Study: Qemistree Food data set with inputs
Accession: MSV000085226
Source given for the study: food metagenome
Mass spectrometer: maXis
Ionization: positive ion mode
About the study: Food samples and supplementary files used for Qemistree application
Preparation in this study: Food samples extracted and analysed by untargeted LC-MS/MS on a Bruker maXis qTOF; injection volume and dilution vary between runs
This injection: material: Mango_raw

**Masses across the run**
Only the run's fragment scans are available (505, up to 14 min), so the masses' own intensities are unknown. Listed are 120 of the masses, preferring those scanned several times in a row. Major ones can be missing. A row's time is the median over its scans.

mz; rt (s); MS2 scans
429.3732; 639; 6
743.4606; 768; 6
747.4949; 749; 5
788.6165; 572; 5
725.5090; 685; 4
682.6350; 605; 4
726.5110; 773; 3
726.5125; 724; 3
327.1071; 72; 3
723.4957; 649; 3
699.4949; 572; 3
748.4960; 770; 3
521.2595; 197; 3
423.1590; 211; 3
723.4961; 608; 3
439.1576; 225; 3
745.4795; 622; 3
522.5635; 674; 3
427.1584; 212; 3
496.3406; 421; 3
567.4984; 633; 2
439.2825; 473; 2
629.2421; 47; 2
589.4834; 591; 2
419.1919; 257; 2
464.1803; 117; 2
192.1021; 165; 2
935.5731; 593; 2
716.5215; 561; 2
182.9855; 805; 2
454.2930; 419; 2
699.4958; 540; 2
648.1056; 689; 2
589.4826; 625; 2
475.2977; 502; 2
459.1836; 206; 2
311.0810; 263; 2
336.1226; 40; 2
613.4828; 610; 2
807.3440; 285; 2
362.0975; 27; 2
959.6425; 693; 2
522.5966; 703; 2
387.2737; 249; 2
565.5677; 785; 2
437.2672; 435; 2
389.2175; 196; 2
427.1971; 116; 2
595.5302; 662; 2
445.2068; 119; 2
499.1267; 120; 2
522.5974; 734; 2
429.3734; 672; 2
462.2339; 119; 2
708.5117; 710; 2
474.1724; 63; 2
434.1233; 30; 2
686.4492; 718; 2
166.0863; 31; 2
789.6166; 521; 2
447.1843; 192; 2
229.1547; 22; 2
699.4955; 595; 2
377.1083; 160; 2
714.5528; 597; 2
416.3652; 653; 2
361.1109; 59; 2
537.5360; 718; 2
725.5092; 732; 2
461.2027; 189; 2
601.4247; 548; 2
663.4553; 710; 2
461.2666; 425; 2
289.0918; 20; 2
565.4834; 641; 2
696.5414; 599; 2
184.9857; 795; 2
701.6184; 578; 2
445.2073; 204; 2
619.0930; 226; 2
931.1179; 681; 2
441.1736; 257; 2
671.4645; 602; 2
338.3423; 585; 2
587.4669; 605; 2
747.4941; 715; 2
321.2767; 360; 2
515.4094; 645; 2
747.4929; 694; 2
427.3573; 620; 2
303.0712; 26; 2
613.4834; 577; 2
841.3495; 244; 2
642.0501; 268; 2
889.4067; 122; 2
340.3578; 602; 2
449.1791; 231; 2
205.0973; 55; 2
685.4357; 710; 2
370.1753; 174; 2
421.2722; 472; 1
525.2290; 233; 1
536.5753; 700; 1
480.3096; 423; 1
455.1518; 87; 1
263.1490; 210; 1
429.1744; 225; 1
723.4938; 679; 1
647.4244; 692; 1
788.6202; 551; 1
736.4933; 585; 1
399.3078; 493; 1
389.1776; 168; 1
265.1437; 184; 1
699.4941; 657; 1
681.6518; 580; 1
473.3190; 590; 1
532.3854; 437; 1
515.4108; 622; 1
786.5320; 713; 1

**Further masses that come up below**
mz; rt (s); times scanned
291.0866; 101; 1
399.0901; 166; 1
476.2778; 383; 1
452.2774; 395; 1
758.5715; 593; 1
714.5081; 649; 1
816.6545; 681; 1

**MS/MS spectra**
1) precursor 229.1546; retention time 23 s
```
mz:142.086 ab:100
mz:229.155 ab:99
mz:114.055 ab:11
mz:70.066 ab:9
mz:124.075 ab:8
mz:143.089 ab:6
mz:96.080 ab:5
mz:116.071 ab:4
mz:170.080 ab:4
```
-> [M]+ of C11H21N2O3; best candidate, uncertain: Tmap, CC(C(=O)N1CCCC1C(=O)[O-])[N+](C)(C)C.
Possible structures (probability): 69% Tmap, CC(C(=O)N1CCCC1C(=O)[O-])[N+](C)(C)C as [M]+; 3% C[N+](C)(C)CCC(=O)N1CCCC1C(=O)O as [M]+ (in silico); 28% other
Peak assignments: 70.066: C4H8N+; 96.080: C6H10N+; 114.055: C5H8NO2+; 116.071: C5H10NO2+; 124.075: C7H10NO+; 142.086: C7H12NO2+ (C4H9NO lost); 229.155: precursor

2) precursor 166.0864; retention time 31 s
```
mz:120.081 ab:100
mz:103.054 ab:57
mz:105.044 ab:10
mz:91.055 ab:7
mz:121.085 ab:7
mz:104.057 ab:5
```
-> Phenylalanine, C9H11NO2, [M+H]+, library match (level 2). SMILES c1ccccc1CC(N)C(=O)O. (Organic acids and derivatives / Carboxylic acids and derivatives).
Peak assignments: 91.055: C7H7+ benzyl/tropylium; 103.054: C8H7+ (CH5NO2 lost); 120.081: C8H10N+ phenylalanine immonium

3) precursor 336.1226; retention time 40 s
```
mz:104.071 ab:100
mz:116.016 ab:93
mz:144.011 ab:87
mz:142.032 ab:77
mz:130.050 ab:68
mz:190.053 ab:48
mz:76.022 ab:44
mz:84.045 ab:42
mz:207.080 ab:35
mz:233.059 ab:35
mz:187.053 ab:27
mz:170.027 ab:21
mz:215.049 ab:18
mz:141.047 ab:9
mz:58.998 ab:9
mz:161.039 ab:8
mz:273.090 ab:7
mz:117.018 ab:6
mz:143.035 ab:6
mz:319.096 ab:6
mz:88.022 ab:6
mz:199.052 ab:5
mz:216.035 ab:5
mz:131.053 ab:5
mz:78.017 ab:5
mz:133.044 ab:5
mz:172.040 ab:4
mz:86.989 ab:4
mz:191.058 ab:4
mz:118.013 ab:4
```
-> Likely Glutathione ethyl ester, CCOC(=O)CNC(=O)C(CS)NC(=O)CCC(N)C(=O)O or a close isomer (C12H21N3O6S, [M+H]+). Class: Carboxylic acids and derivatives.
Peak assignments: 76.022: C2H6NS+; 84.045: C4H6NO+; 88.022: C3H6NS+; 104.071: C4H10NO2+; 116.016: C4H6NOS+; 118.013: C3H4NO4+; 130.050: C5H8NO3+; 142.032: C6H8NOS+; 144.011: C5H6NO2S+; 161.039: C5H9N2O2S+; 170.027: C7H8NO2S+; 172.040: C10H6NO2+; 187.053: C7H11N2O2S+; 190.053: C7H12NO3S+; 207.080: C7H15N2O3S+; 215.049: C8H11N2O3S+; 233.059: C8H13N2O4S+; 273.090: C11H17N2O4S+ (CH5NO2 lost); 319.096: C12H19N2O6S+ (NH3 lost)

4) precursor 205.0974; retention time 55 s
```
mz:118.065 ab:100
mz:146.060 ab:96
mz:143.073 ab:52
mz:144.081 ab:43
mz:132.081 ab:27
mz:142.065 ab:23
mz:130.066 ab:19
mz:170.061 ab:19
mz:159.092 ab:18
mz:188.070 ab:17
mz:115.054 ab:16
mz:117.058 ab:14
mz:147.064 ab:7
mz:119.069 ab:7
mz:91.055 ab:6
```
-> [M+H]+, C11H12N2O2, NC(Cc1c[nH]c2ccccc12)C(=O)O, Tryptophan [level 2]. Class: Organoheterocyclic compounds > Indoles and derivatives.
Peak assignments: 91.055: C7H7+; 115.054: C9H7+ (C2H6N2O2 lost); 118.065: C8H8N+ from *c1c[nH]c2ccccc12; 130.066: C9H8N+ indolylmethyl (quinolinium); 132.081: C9H10N+ from *Cc1c[nH]c2ccccc12; 142.065: C10H8N+ (CH5NO2 lost); 143.073: C10H9N+•; 144.081: C10H10N+ (CH3NO2 lost); 146.060: C9H8NO+ (C2H5NO lost); 159.092: C10H11N2+ tryptophan immonium; 170.061: C11H8NO+ (H2O + NH3 lost); 188.070: C11H10NO2+ (NH3 lost)

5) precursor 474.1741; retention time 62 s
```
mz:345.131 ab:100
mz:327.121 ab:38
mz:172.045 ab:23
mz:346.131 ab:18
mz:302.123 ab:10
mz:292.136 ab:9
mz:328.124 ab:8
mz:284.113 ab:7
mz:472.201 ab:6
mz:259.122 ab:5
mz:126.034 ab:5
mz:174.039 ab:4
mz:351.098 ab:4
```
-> [M+H]+ of C20H23N7O7, probably Folinic acid, Nc1nc(=O)c2c([nH]1)NCC(CNc1ccc(C(=O)NC(CCC(=O)O)C(=O)O)cc1)N2C=O. Class: Carboxylic acids and derivatives.
Possible structures for C20H23N7O7 [M+H]+ (probability): 72% Folinic acid, Nc1nc(=O)c2c([nH]1)NCC(CNc1ccc(C(=O)NC(CCC(=O)O)C(=O)O)cc1)N2C=O; 5% CN1C(=O)c2nc(N)nc(=O)n2CC1CNc1ccc(C(=O)NC(CCC(=O)O)C(=O)O)cc1; 3% 10-Formyltetrahydrofolate, Nc1nc2c(c(=O)[nH]1)NC(CN(C=O)c1ccc(C(=O)NC(CCC(=O)O)C(=O)O)cc1)CN2; 20% other
Peak assignments: 172.045: C3H10NO7+; 174.039: C6H8NO5+ from *C(=O)NC(CCC(=O)O)C(=O)O; 284.113: C13H18NO6+; 292.136: C8H18N7O5+; 302.123: C13H20NO7+; 327.121: C15H15N6O3+ from *C(=O)c1ccc(NCC2CNc3[nH]c(N)nc(=O)c3N2C=O)cc1; 345.131: C15H17N6O4+; 346.131: C19H16N5O2+

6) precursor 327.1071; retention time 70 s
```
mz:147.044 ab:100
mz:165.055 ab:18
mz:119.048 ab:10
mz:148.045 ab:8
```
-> Likely Coumaroyl Hexoside, O=C(C=Cc1ccc(O)cc1)OC1OC(CO)C(O)C(O)C1O or a close isomer (C15H18O8, [M+H]+). Class: Cinnamic acids and derivatives.
Possible structures for C15H18O8 [M+H]+ (probability): 33% Coumaroyl Hexoside, O=C(C=Cc1ccc(O)cc1)OC1OC(CO)C(O)C(O)C1O; 7% O=C(O)C=Cc1ccc(OC2OC(CO)C(O)C(O)C2O)cc1; 4% O=C(C=Cc1ccccc1O)OC1OC(CO)C(O)C(O)C1O; 3% O=C(C=Cc1ccc(O)cc1)OCC1OC(O)C(O)C(O)C1O; 3% O=c1ccc2c(o1)CC(OC1OC(CO)C(O)C(O)C1O)C=C2; 50% other
Peak assignments: 147.044: C9H7O2+; 165.055: C9H9O3+

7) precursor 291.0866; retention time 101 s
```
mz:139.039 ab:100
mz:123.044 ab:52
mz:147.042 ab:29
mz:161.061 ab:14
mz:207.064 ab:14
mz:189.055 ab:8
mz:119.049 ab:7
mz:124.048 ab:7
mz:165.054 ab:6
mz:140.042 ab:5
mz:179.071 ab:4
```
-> [M+H]+, C15H14O6, Oc1cc(O)c2c(c1)OC(c1ccc(O)c(O)c1)C(O)C2, epicatechin [level 2] Alternative with the same formula: 3`,4,4`,5,7-Pentahydroxyflavan (Oc1cc(O)c2c(c1)OC(c1ccc(O)c(O)c1)CC2O). Compound class: Phenylpropanoids and polyketides > Flavonoids.
Peak assignments: 119.049: C8H7O+; 123.044: C7H7O2+; 139.039: C7H7O3+; 161.061: C10H9O2+; 165.054: C9H9O3+; 179.071: C10H11O3+; 189.055: C11H9O3+

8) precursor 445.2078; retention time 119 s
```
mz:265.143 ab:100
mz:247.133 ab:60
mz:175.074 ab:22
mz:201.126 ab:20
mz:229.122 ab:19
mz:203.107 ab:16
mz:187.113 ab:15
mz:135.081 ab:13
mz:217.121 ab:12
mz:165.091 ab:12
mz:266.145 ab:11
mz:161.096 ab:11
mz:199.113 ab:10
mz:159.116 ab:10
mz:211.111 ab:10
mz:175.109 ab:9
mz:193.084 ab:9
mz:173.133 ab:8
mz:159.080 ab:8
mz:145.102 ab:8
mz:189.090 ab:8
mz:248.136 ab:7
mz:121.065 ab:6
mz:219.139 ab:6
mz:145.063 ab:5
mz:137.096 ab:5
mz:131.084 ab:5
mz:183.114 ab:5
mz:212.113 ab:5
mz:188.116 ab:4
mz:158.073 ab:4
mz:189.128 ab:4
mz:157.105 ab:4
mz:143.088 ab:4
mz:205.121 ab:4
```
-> Level 3: C21H32O10 | [M+H]+ | CC(C=CC1(O)C2(C)COC1(C)CC(OC1OC(CO)C(O)C(O)C1O)C2)=CC(=O)O or isomer. Belongs to Lipids and lipid-like molecules / Prenol lipids.
Peak assignments: 121.065: C8H9O+; 135.081: C9H11O+; 145.102: C11H13+; 159.080: C11H11O+; 159.116: C12H15+; 161.096: C11H13O+; 173.133: C13H17+; 189.090: C12H13O2+; 229.122: C15H17O2+; 247.133: C15H19O3+; 265.143: C15H21O4+

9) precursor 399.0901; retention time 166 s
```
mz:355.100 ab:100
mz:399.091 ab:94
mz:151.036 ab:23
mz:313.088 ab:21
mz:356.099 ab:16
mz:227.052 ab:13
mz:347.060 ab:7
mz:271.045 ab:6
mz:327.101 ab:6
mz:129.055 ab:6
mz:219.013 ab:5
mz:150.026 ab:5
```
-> Tentatively Furaneol 4-(6-malonylglucoside), CC1=C(OC2OC(COC(=O)CC(=O)O)C(O)C(O)C2O)C(=O)C(C)O1 or a related isomer (C15H20O11, [M+Na]+).
Peak assignments: 129.055: C6H9O3+; 151.036: C6H8NaO3+; 227.052: C8H12NaO6+; 271.045: C11H11O8+; 355.100: C14H20NaO9+ (CO2 lost); 399.091: precursor

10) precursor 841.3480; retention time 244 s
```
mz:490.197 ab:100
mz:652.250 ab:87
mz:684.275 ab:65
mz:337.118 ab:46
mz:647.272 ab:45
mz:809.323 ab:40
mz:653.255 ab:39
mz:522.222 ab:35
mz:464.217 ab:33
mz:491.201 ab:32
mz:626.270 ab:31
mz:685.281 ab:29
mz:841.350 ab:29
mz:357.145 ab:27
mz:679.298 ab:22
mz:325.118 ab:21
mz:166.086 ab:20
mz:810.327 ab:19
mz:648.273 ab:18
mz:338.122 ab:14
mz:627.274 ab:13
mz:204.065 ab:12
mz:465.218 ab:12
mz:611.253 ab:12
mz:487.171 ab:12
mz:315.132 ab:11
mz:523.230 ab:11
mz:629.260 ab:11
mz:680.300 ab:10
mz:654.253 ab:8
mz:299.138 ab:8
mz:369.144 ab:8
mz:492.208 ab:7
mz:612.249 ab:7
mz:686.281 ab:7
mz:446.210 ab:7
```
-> Tentatively COC(=O)C1C(=O)c2c([nH]c(Cc3[nH]c(C=O)c(C)c3CCOC3OC(CO)C(O)C(O)C3O)c2C)C1c1[nH]c(CC2NC(=O)C(C(O)CO)=C2C)c(C)c1CCC(=O)O or a related isomer (C41H52N4O15, [M+H]+). Class: Tetrapyrroles and derivatives.
Peak assignments: 166.086: C9H12NO2+; 204.065: C11H10NO3+; 299.138: C17H19N2O3+; 315.132: C14H21NO7+•; 325.118: C18H17N2O4+; 337.118: C19H17N2O4+; 357.145: C19H21N2O5+; 369.144: C20H21N2O5+; 464.217: C26H30N3O5+; 487.171: C24H27N2O9+; 490.197: C27H28N3O6+; 492.208: C21H34NO12+; 522.222: C28H32N3O7+; 523.230: C25H35N2O10+; 626.270: C32H40N3O10+; 652.250: C33H38N3O11+; 679.298: C35H43N4O10+; 684.275: C34H42N3O12+; 809.323: C40H49N4O14+ (CH4O lost); 841.350: precursor

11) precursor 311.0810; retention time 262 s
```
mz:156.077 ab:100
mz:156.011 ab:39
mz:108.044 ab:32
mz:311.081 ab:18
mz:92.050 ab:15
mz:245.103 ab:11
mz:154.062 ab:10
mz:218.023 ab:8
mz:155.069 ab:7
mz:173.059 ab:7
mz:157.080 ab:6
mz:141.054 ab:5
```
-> [M+H]+ of C12H14N4O4S, probably Sulfadimethoxine, COc1cc(NS(=O)(=O)c2ccc(N)cc2)nc(OC)n1. Class: Benzene and substituted derivatives.
Possible structures for C12H14N4O4S [M+H]+ (probability): 79% Sulfadimethoxine, COc1cc(NS(=O)(=O)c2ccc(N)cc2)nc(OC)n1; 9% sulphamoprine, COc1cc(OC)nc(NS(=O)(=O)c2ccc(N)cc2)n1; 5% Sulfadoxine, COc1ncnc(NS(=O)(=O)c2ccc(N)cc2)c1OC; 7% other
Peak assignments: 92.050: C6H6N+ from *c1ccc(N)cc1; 108.044: C6H6NO+; 154.062: C6H8N3O2+ from *Nc1cc(OC)nc(OC)n1; 156.011: C6H6NO2S+ from *S(=O)(=O)c1ccc(N)cc1; 156.077: C6H10N3O2+ from *Nc1cc(OC)nc(OC)n1; 218.023: C6H8N3O4S+ from *S(=O)(=O)Nc1cc(OC)nc(OC)n1; 245.103: C12H13N4O2+ (H2O2S lost); 311.081: precursor

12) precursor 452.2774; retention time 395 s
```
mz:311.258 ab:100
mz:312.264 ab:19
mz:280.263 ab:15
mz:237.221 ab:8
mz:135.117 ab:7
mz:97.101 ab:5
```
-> Lipid: LPE 16:1 (C21H42NO7P, [M+H]+).
Peak assignments: 97.101: C7H13+; 135.117: C10H15+; 237.221: C16H29O+; 280.263: C18H34NO+; 311.258: C19H35O3+

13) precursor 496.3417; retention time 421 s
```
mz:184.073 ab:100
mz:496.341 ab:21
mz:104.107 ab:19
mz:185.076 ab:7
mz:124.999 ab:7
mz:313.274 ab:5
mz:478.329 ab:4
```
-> [M+H]+ of LPC 16:0, C24H50NO7P (rule-based lipid annotation).
Peak assignments: 104.107: C5H14NO+; 124.999: C2H6O4P+; 184.073: C5H15NO4P+; 313.274: C19H37O3+; 478.329: C24H49NO6P+ (H2O lost); 496.341: precursor

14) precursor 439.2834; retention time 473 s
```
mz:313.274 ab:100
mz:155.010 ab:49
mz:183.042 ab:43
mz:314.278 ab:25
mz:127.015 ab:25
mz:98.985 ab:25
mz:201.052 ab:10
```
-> Tentatively CCCCCCCCCCCCCCCC(=O)OCC(O)COP(=O)(O)OCC or a related isomer (C21H43O7P, [M+H]+). Class: Glycerophospholipids.
Peak assignments: 98.985: H4O4P+; 127.015: C2H8O4P+; 155.010: C3H8O5P+; 183.042: C5H12O5P+; 201.052: C5H14O6P+; 313.274: C19H37O3+

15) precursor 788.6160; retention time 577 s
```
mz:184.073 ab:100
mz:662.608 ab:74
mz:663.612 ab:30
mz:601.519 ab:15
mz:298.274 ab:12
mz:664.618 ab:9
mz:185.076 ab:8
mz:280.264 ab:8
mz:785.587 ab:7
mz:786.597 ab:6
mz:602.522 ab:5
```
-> PC 36:1, C44H86NO8P, [M+H]+; phosphatidylcholine by its class-specific fragments.
Peak assignments: 184.073: C5H15NO4P+; 280.264: C18H34NO+; 298.274: C18H36NO2+; 662.608: C42H80NO4+

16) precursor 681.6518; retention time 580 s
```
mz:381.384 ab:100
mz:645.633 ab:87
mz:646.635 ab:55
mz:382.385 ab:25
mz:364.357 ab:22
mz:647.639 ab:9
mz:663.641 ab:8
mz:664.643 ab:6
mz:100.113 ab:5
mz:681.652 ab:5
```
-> Tentatively CCCCCCC(O)CCCCCCCCCCC(=O)NCCCCCCNC(=O)CCCCCCCCCCC(O)CCCCCC or a related isomer (C42H84N2O4, [M+H]+).

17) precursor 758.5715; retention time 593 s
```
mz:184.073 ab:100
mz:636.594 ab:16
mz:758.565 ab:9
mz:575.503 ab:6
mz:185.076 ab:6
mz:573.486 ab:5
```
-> PC 34:2, C42H80NO8P, [M+H]+; phosphatidylcholine by its class-specific fragments.
Peak assignments: 184.073: C5H15NO4P+; 575.503: C37H67O4+; 636.594: C40H78NO4+; 758.565: precursor

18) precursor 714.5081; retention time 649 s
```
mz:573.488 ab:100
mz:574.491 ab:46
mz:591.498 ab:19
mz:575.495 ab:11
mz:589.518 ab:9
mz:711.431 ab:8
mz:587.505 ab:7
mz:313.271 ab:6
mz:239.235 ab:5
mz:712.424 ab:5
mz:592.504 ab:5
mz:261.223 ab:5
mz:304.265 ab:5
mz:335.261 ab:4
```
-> Fragments are those of a phosphatidylethanolamine. Mass fits PE 34:3, C39H72NO8P, as [M+H]+.
Peak assignments: 573.488: C37H65O4+; 587.505: C38H67O4+; 589.518: C38H69O4+; 591.498: C37H67O5+

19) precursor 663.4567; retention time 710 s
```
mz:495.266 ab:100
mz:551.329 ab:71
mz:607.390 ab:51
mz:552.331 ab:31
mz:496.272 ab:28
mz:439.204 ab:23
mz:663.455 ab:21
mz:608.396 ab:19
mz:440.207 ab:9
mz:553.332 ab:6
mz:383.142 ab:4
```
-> [M+H]+ of Tris(2,4-di-tert-butylphenyl)phosphate (C42H63O4P); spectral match. c1c(C(C)(C)C)ccc(OP(=O)(Oc2ccc(C(C)(C)C)cc2C(C)(C)C)Oc2ccc(C(C)(C)C)cc2C(C)(C)C)c1C(C)(C)C. Belongs to Organic acids and derivatives > Organic phosphoric acids and derivatives.
Peak assignments: 383.142: C22H24O4P+; 439.204: C26H32O4P+; 495.266: C30H40O4P+; 496.272: C30H41O4P+•; 551.329: C34H48O4P+; 607.390: C38H56O4P+ (C4H8 lost); 663.455: precursor

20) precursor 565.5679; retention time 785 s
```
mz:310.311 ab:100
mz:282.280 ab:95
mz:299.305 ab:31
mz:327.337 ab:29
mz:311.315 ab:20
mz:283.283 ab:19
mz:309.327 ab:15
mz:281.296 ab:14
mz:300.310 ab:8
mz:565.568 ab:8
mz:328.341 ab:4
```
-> Likely N-[2-(hexadecanoylamino)ethyl]octadecanamide, CCCCCCCCCCCCCCCCCC(=O)NCCNC(=O)CCCCCCCCCCCCCCC or a close isomer (C36H72N2O2, [M+H]+). Class: Fatty Acyls.
Peak assignments: 281.296: C18H37N2+; 282.280: C18H36NO+; 299.305: C18H39N2O+; 309.327: C20H41N2+; 310.311: C20H40NO+; 327.337: C20H43N2O+; 565.568: precursor

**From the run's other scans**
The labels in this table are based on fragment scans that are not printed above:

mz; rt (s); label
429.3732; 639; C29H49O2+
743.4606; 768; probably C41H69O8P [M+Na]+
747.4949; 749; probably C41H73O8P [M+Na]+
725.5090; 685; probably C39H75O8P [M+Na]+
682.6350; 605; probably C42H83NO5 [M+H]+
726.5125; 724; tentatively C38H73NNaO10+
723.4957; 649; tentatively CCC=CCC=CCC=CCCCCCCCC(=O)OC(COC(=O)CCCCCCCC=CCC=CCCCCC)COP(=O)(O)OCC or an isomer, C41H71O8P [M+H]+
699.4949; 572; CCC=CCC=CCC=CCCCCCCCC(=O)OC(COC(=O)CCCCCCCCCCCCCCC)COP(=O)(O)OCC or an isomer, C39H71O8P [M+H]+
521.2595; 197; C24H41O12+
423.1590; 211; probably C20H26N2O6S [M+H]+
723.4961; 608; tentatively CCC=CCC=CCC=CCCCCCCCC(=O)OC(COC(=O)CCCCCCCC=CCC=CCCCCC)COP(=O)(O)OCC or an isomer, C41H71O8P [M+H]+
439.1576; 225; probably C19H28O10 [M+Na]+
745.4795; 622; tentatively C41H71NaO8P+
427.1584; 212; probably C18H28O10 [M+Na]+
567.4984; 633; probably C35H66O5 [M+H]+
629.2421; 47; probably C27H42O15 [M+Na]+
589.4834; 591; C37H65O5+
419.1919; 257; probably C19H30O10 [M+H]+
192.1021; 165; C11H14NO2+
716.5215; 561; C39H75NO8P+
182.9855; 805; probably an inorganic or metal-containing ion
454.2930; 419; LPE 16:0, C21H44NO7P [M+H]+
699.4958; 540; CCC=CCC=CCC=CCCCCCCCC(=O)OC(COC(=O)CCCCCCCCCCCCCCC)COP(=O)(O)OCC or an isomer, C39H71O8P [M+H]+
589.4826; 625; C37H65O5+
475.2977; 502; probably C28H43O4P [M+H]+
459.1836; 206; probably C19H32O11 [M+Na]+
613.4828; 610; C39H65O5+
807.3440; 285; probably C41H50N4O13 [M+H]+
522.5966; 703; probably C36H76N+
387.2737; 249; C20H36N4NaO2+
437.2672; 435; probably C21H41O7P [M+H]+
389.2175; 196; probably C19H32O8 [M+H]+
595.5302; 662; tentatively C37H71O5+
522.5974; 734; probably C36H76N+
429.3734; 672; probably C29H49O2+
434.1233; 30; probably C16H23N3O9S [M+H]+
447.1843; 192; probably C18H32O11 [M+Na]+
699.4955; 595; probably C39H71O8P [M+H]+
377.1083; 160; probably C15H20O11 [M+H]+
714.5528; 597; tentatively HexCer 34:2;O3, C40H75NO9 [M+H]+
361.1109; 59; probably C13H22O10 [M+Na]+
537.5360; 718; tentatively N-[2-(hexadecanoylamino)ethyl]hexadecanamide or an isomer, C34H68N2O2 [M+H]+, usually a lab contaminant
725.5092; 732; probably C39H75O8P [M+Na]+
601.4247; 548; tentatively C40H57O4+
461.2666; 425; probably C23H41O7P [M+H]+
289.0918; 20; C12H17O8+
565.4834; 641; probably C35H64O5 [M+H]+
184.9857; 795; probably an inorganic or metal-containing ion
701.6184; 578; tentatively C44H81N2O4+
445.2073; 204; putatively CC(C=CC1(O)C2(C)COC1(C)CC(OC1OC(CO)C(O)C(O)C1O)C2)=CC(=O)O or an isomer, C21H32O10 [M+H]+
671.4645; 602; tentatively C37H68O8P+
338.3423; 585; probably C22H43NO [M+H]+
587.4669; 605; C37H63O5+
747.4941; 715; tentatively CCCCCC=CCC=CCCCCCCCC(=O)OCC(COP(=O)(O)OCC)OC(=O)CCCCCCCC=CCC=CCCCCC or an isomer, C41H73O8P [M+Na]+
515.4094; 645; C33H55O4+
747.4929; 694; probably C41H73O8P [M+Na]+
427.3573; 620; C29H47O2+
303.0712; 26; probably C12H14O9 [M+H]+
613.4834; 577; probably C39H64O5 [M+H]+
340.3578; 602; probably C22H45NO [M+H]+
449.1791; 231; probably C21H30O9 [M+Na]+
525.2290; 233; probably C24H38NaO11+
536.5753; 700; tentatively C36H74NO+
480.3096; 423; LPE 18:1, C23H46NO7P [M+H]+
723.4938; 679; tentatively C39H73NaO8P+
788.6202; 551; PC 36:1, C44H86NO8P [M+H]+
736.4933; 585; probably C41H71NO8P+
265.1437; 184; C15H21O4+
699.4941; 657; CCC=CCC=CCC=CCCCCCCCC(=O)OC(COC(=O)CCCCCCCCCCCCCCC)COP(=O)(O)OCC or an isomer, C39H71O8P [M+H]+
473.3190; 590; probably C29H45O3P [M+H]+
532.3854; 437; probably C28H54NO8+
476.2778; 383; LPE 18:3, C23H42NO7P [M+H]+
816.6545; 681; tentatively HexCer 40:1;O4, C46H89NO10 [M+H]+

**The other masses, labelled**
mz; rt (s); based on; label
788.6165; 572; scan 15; PC 36:1, C44H86NO8P [M+H]+
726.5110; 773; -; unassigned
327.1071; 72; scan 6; likely Coumaroyl Hexoside or an isomer, C15H18O8 [M+H]+
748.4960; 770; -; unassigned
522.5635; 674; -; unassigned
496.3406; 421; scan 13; LPC 16:0, C24H50NO7P [M+H]+
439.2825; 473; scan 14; tentatively CCCCCCCCCCCCCCCC(=O)OCC(O)COP(=O)(O)OCC or an isomer, C21H43O7P [M+H]+
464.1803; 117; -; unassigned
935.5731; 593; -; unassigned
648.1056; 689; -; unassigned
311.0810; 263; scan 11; likely Sulfadimethoxine, C12H14N4O4S [M+H]+, often an added standard
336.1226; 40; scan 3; likely Glutathione ethyl ester or an isomer, C12H21N3O6S [M+H]+
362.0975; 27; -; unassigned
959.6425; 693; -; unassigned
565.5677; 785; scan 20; likely N-[2-(hexadecanoylamino)ethyl]octadecanamide or an isomer, C36H72N2O2 [M+H]+, usually a lab contaminant
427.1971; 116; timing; probably [M+H-H2O]+ of the molecule that gives 445.2068 (C21H32O10)
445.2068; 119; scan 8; tentatively CC(C=CC1(O)C2(C)COC1(C)CC(OC1OC(CO)C(O)C(O)C1O)C2)=CC(=O)O or an isomer, C21H32O10 [M+H]+
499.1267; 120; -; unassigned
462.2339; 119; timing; probably [M+NH4]+ of the molecule that gives 445.2068 (C21H32O10)
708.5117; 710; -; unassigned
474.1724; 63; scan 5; likely Folinic acid, C20H23N7O7 [M+H]+
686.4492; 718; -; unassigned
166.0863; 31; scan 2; putatively Phenylalanine, C9H11NO2 [M+H]+
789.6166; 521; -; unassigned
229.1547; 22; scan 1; tentatively Tmap, C11H21N2O3 [M]+
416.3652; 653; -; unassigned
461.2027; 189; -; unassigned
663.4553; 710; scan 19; putatively Tris(2,4-di-tert-butylphenyl)phosphate, C42H63O4P [M+H]+, usually a lab contaminant
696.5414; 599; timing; probably [M+H-H2O]+ of the molecule that gives 714.5528 (tentatively HexCer 34:2;O3)
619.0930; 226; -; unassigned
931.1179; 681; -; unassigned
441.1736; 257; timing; probably [M+Na]+ of the molecule that gives 419.1919 (C19H30O10)
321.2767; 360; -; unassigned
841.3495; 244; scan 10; tentatively COC(=O)C1C(=O)c2c([nH]c(Cc3[nH]c(C=O)c(C)c3CCOC3OC(CO)C(O)C(O)C3O)c2C)C1c1[nH]c(CC2NC(=O)C(C(O)CO)=C2C)c(C)c1CCC(=O)O or an isomer, C41H52N4O15 [M+H]+
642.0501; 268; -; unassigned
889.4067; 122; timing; probably [2M+H]+ of the molecule that gives 445.2068 (C21H32O10)
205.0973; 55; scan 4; putatively Tryptophan, C11H12N2O2 [M+H]+
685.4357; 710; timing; probably [M+Na]+ of the molecule that gives 663.4553 (putatively Tris(2,4-di-tert-butylphenyl)phosphate), usually a lab contaminant
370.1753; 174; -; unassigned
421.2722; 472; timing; probably [M+H-H2O]+ of the molecule that gives 439.2825 (tentatively CCCCCCCCCCCCCCCC(=O)OCC(O)COP(=O)(O)OCC or an isomer)
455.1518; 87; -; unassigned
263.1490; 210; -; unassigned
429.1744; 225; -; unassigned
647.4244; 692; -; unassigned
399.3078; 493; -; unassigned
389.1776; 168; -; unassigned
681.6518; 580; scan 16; tentatively CCCCCCC(O)CCCCCCCCCCC(=O)NCCCCCCNC(=O)CCCCCCCCCCC(O)CCCCCC or an isomer, C42H84N2O4 [M+H]+, usually a lab contaminant
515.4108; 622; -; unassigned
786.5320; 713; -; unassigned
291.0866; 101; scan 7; putatively epicatechin or an isomer, C15H14O6 [M+H]+
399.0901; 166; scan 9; tentatively Furaneol 4-(6-malonylglucoside) or an isomer, C15H20O11 [M+Na]+
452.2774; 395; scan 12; LPE 16:1, C21H42NO7P [M+H]+
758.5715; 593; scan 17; PC 34:2, C42H80NO8P [M+H]+
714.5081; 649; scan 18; PE 34:3, C39H72NO8P [M+H]+

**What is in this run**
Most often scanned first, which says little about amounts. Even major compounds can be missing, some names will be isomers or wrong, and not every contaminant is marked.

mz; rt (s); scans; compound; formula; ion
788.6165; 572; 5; PC 36:1; C44H86NO8P; [M+H]+
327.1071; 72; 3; likely Coumaroyl Hexoside or an isomer; C15H18O8; [M+H]+
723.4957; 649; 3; tentatively CCC=CCC=CCC=CCCCCCCCC(=O)OC(COC(=O)CCCCCCCC=CCC=CCCCCC)COP(=O)(O)OCC or an isomer; C41H71O8P; [M+H]+
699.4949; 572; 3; CCC=CCC=CCC=CCCCCCCCC(=O)OC(COC(=O)CCCCCCCCCCCCCCC)COP(=O)(O)OCC or an isomer; C39H71O8P; [M+H]+
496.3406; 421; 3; LPC 16:0; C24H50NO7P; [M+H]+
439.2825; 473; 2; tentatively CCCCCCCCCCCCCCCC(=O)OCC(O)COP(=O)(O)OCC or an isomer; C21H43O7P; [M+H]+
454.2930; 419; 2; LPE 16:0; C21H44NO7P; [M+H]+
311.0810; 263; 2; likely Sulfadimethoxine, often an added standard; C12H14N4O4S; [M+H]+
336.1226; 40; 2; likely Glutathione ethyl ester or an isomer; C12H21N3O6S; [M+H]+
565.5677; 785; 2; likely N-[2-(hexadecanoylamino)ethyl]octadecanamide or an isomer, usually a lab contaminant; C36H72N2O2; [M+H]+
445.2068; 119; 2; tentatively CC(C=CC1(O)C2(C)COC1(C)CC(OC1OC(CO)C(O)C(O)C1O)C2)=CC(=O)O or an isomer; C21H32O10; [M+H]+
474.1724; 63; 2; likely Folinic acid; C20H23N7O7; [M+H]+
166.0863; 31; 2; putatively Phenylalanine; C9H11NO2; [M+H]+
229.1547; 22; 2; tentatively Tmap; C11H21N2O3; [M]+
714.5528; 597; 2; tentatively HexCer 34:2;O3; C40H75NO9; [M+H]+
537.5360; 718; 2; tentatively N-[2-(hexadecanoylamino)ethyl]hexadecanamide or an isomer, usually a lab contaminant; C34H68N2O2; [M+H]+
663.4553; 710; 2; putatively Tris(2,4-di-tert-butylphenyl)phosphate, usually a lab contaminant; C42H63O4P; [M+H]+
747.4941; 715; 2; tentatively CCCCCC=CCC=CCCCCCCCC(=O)OCC(COP(=O)(O)OCC)OC(=O)CCCCCCCC=CCC=CCCCCC or an isomer; C41H73O8P; [M+Na]+
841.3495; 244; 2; tentatively COC(=O)C1C(=O)c2c([nH]c(Cc3[nH]c(C=O)c(C)c3CCOC3OC(CO)C(O)C(O)C3O)c2C)C1c1[nH]c(CC2NC(=O)C(C(O)CO)=C2C)c(C)c1CCC(=O)O or an isomer; C41H52N4O15; [M+H]+
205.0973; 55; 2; putatively Tryptophan; C11H12N2O2; [M+H]+
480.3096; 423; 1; LPE 18:1; C23H46NO7P; [M+H]+
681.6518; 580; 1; tentatively CCCCCCC(O)CCCCCCCCCCC(=O)NCCCCCCNC(=O)CCCCCCCCCCC(O)CCCCCC or an isomer, usually a lab contaminant; C42H84N2O4; [M+H]+
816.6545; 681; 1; tentatively HexCer 40:1;O4; C46H89NO10; [M+H]+
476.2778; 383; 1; LPE 18:3; C23H42NO7P; [M+H]+
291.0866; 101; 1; putatively epicatechin or an isomer; C15H14O6; [M+H]+
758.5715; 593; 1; PC 34:2; C42H80NO8P; [M+H]+
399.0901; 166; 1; tentatively Furaneol 4-(6-malonylglucoside) or an isomer; C15H20O11; [M+Na]+
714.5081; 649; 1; PE 34:3; C39H72NO8P; [M+H]+
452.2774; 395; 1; LPE 16:1; C21H42NO7P; [M+H]+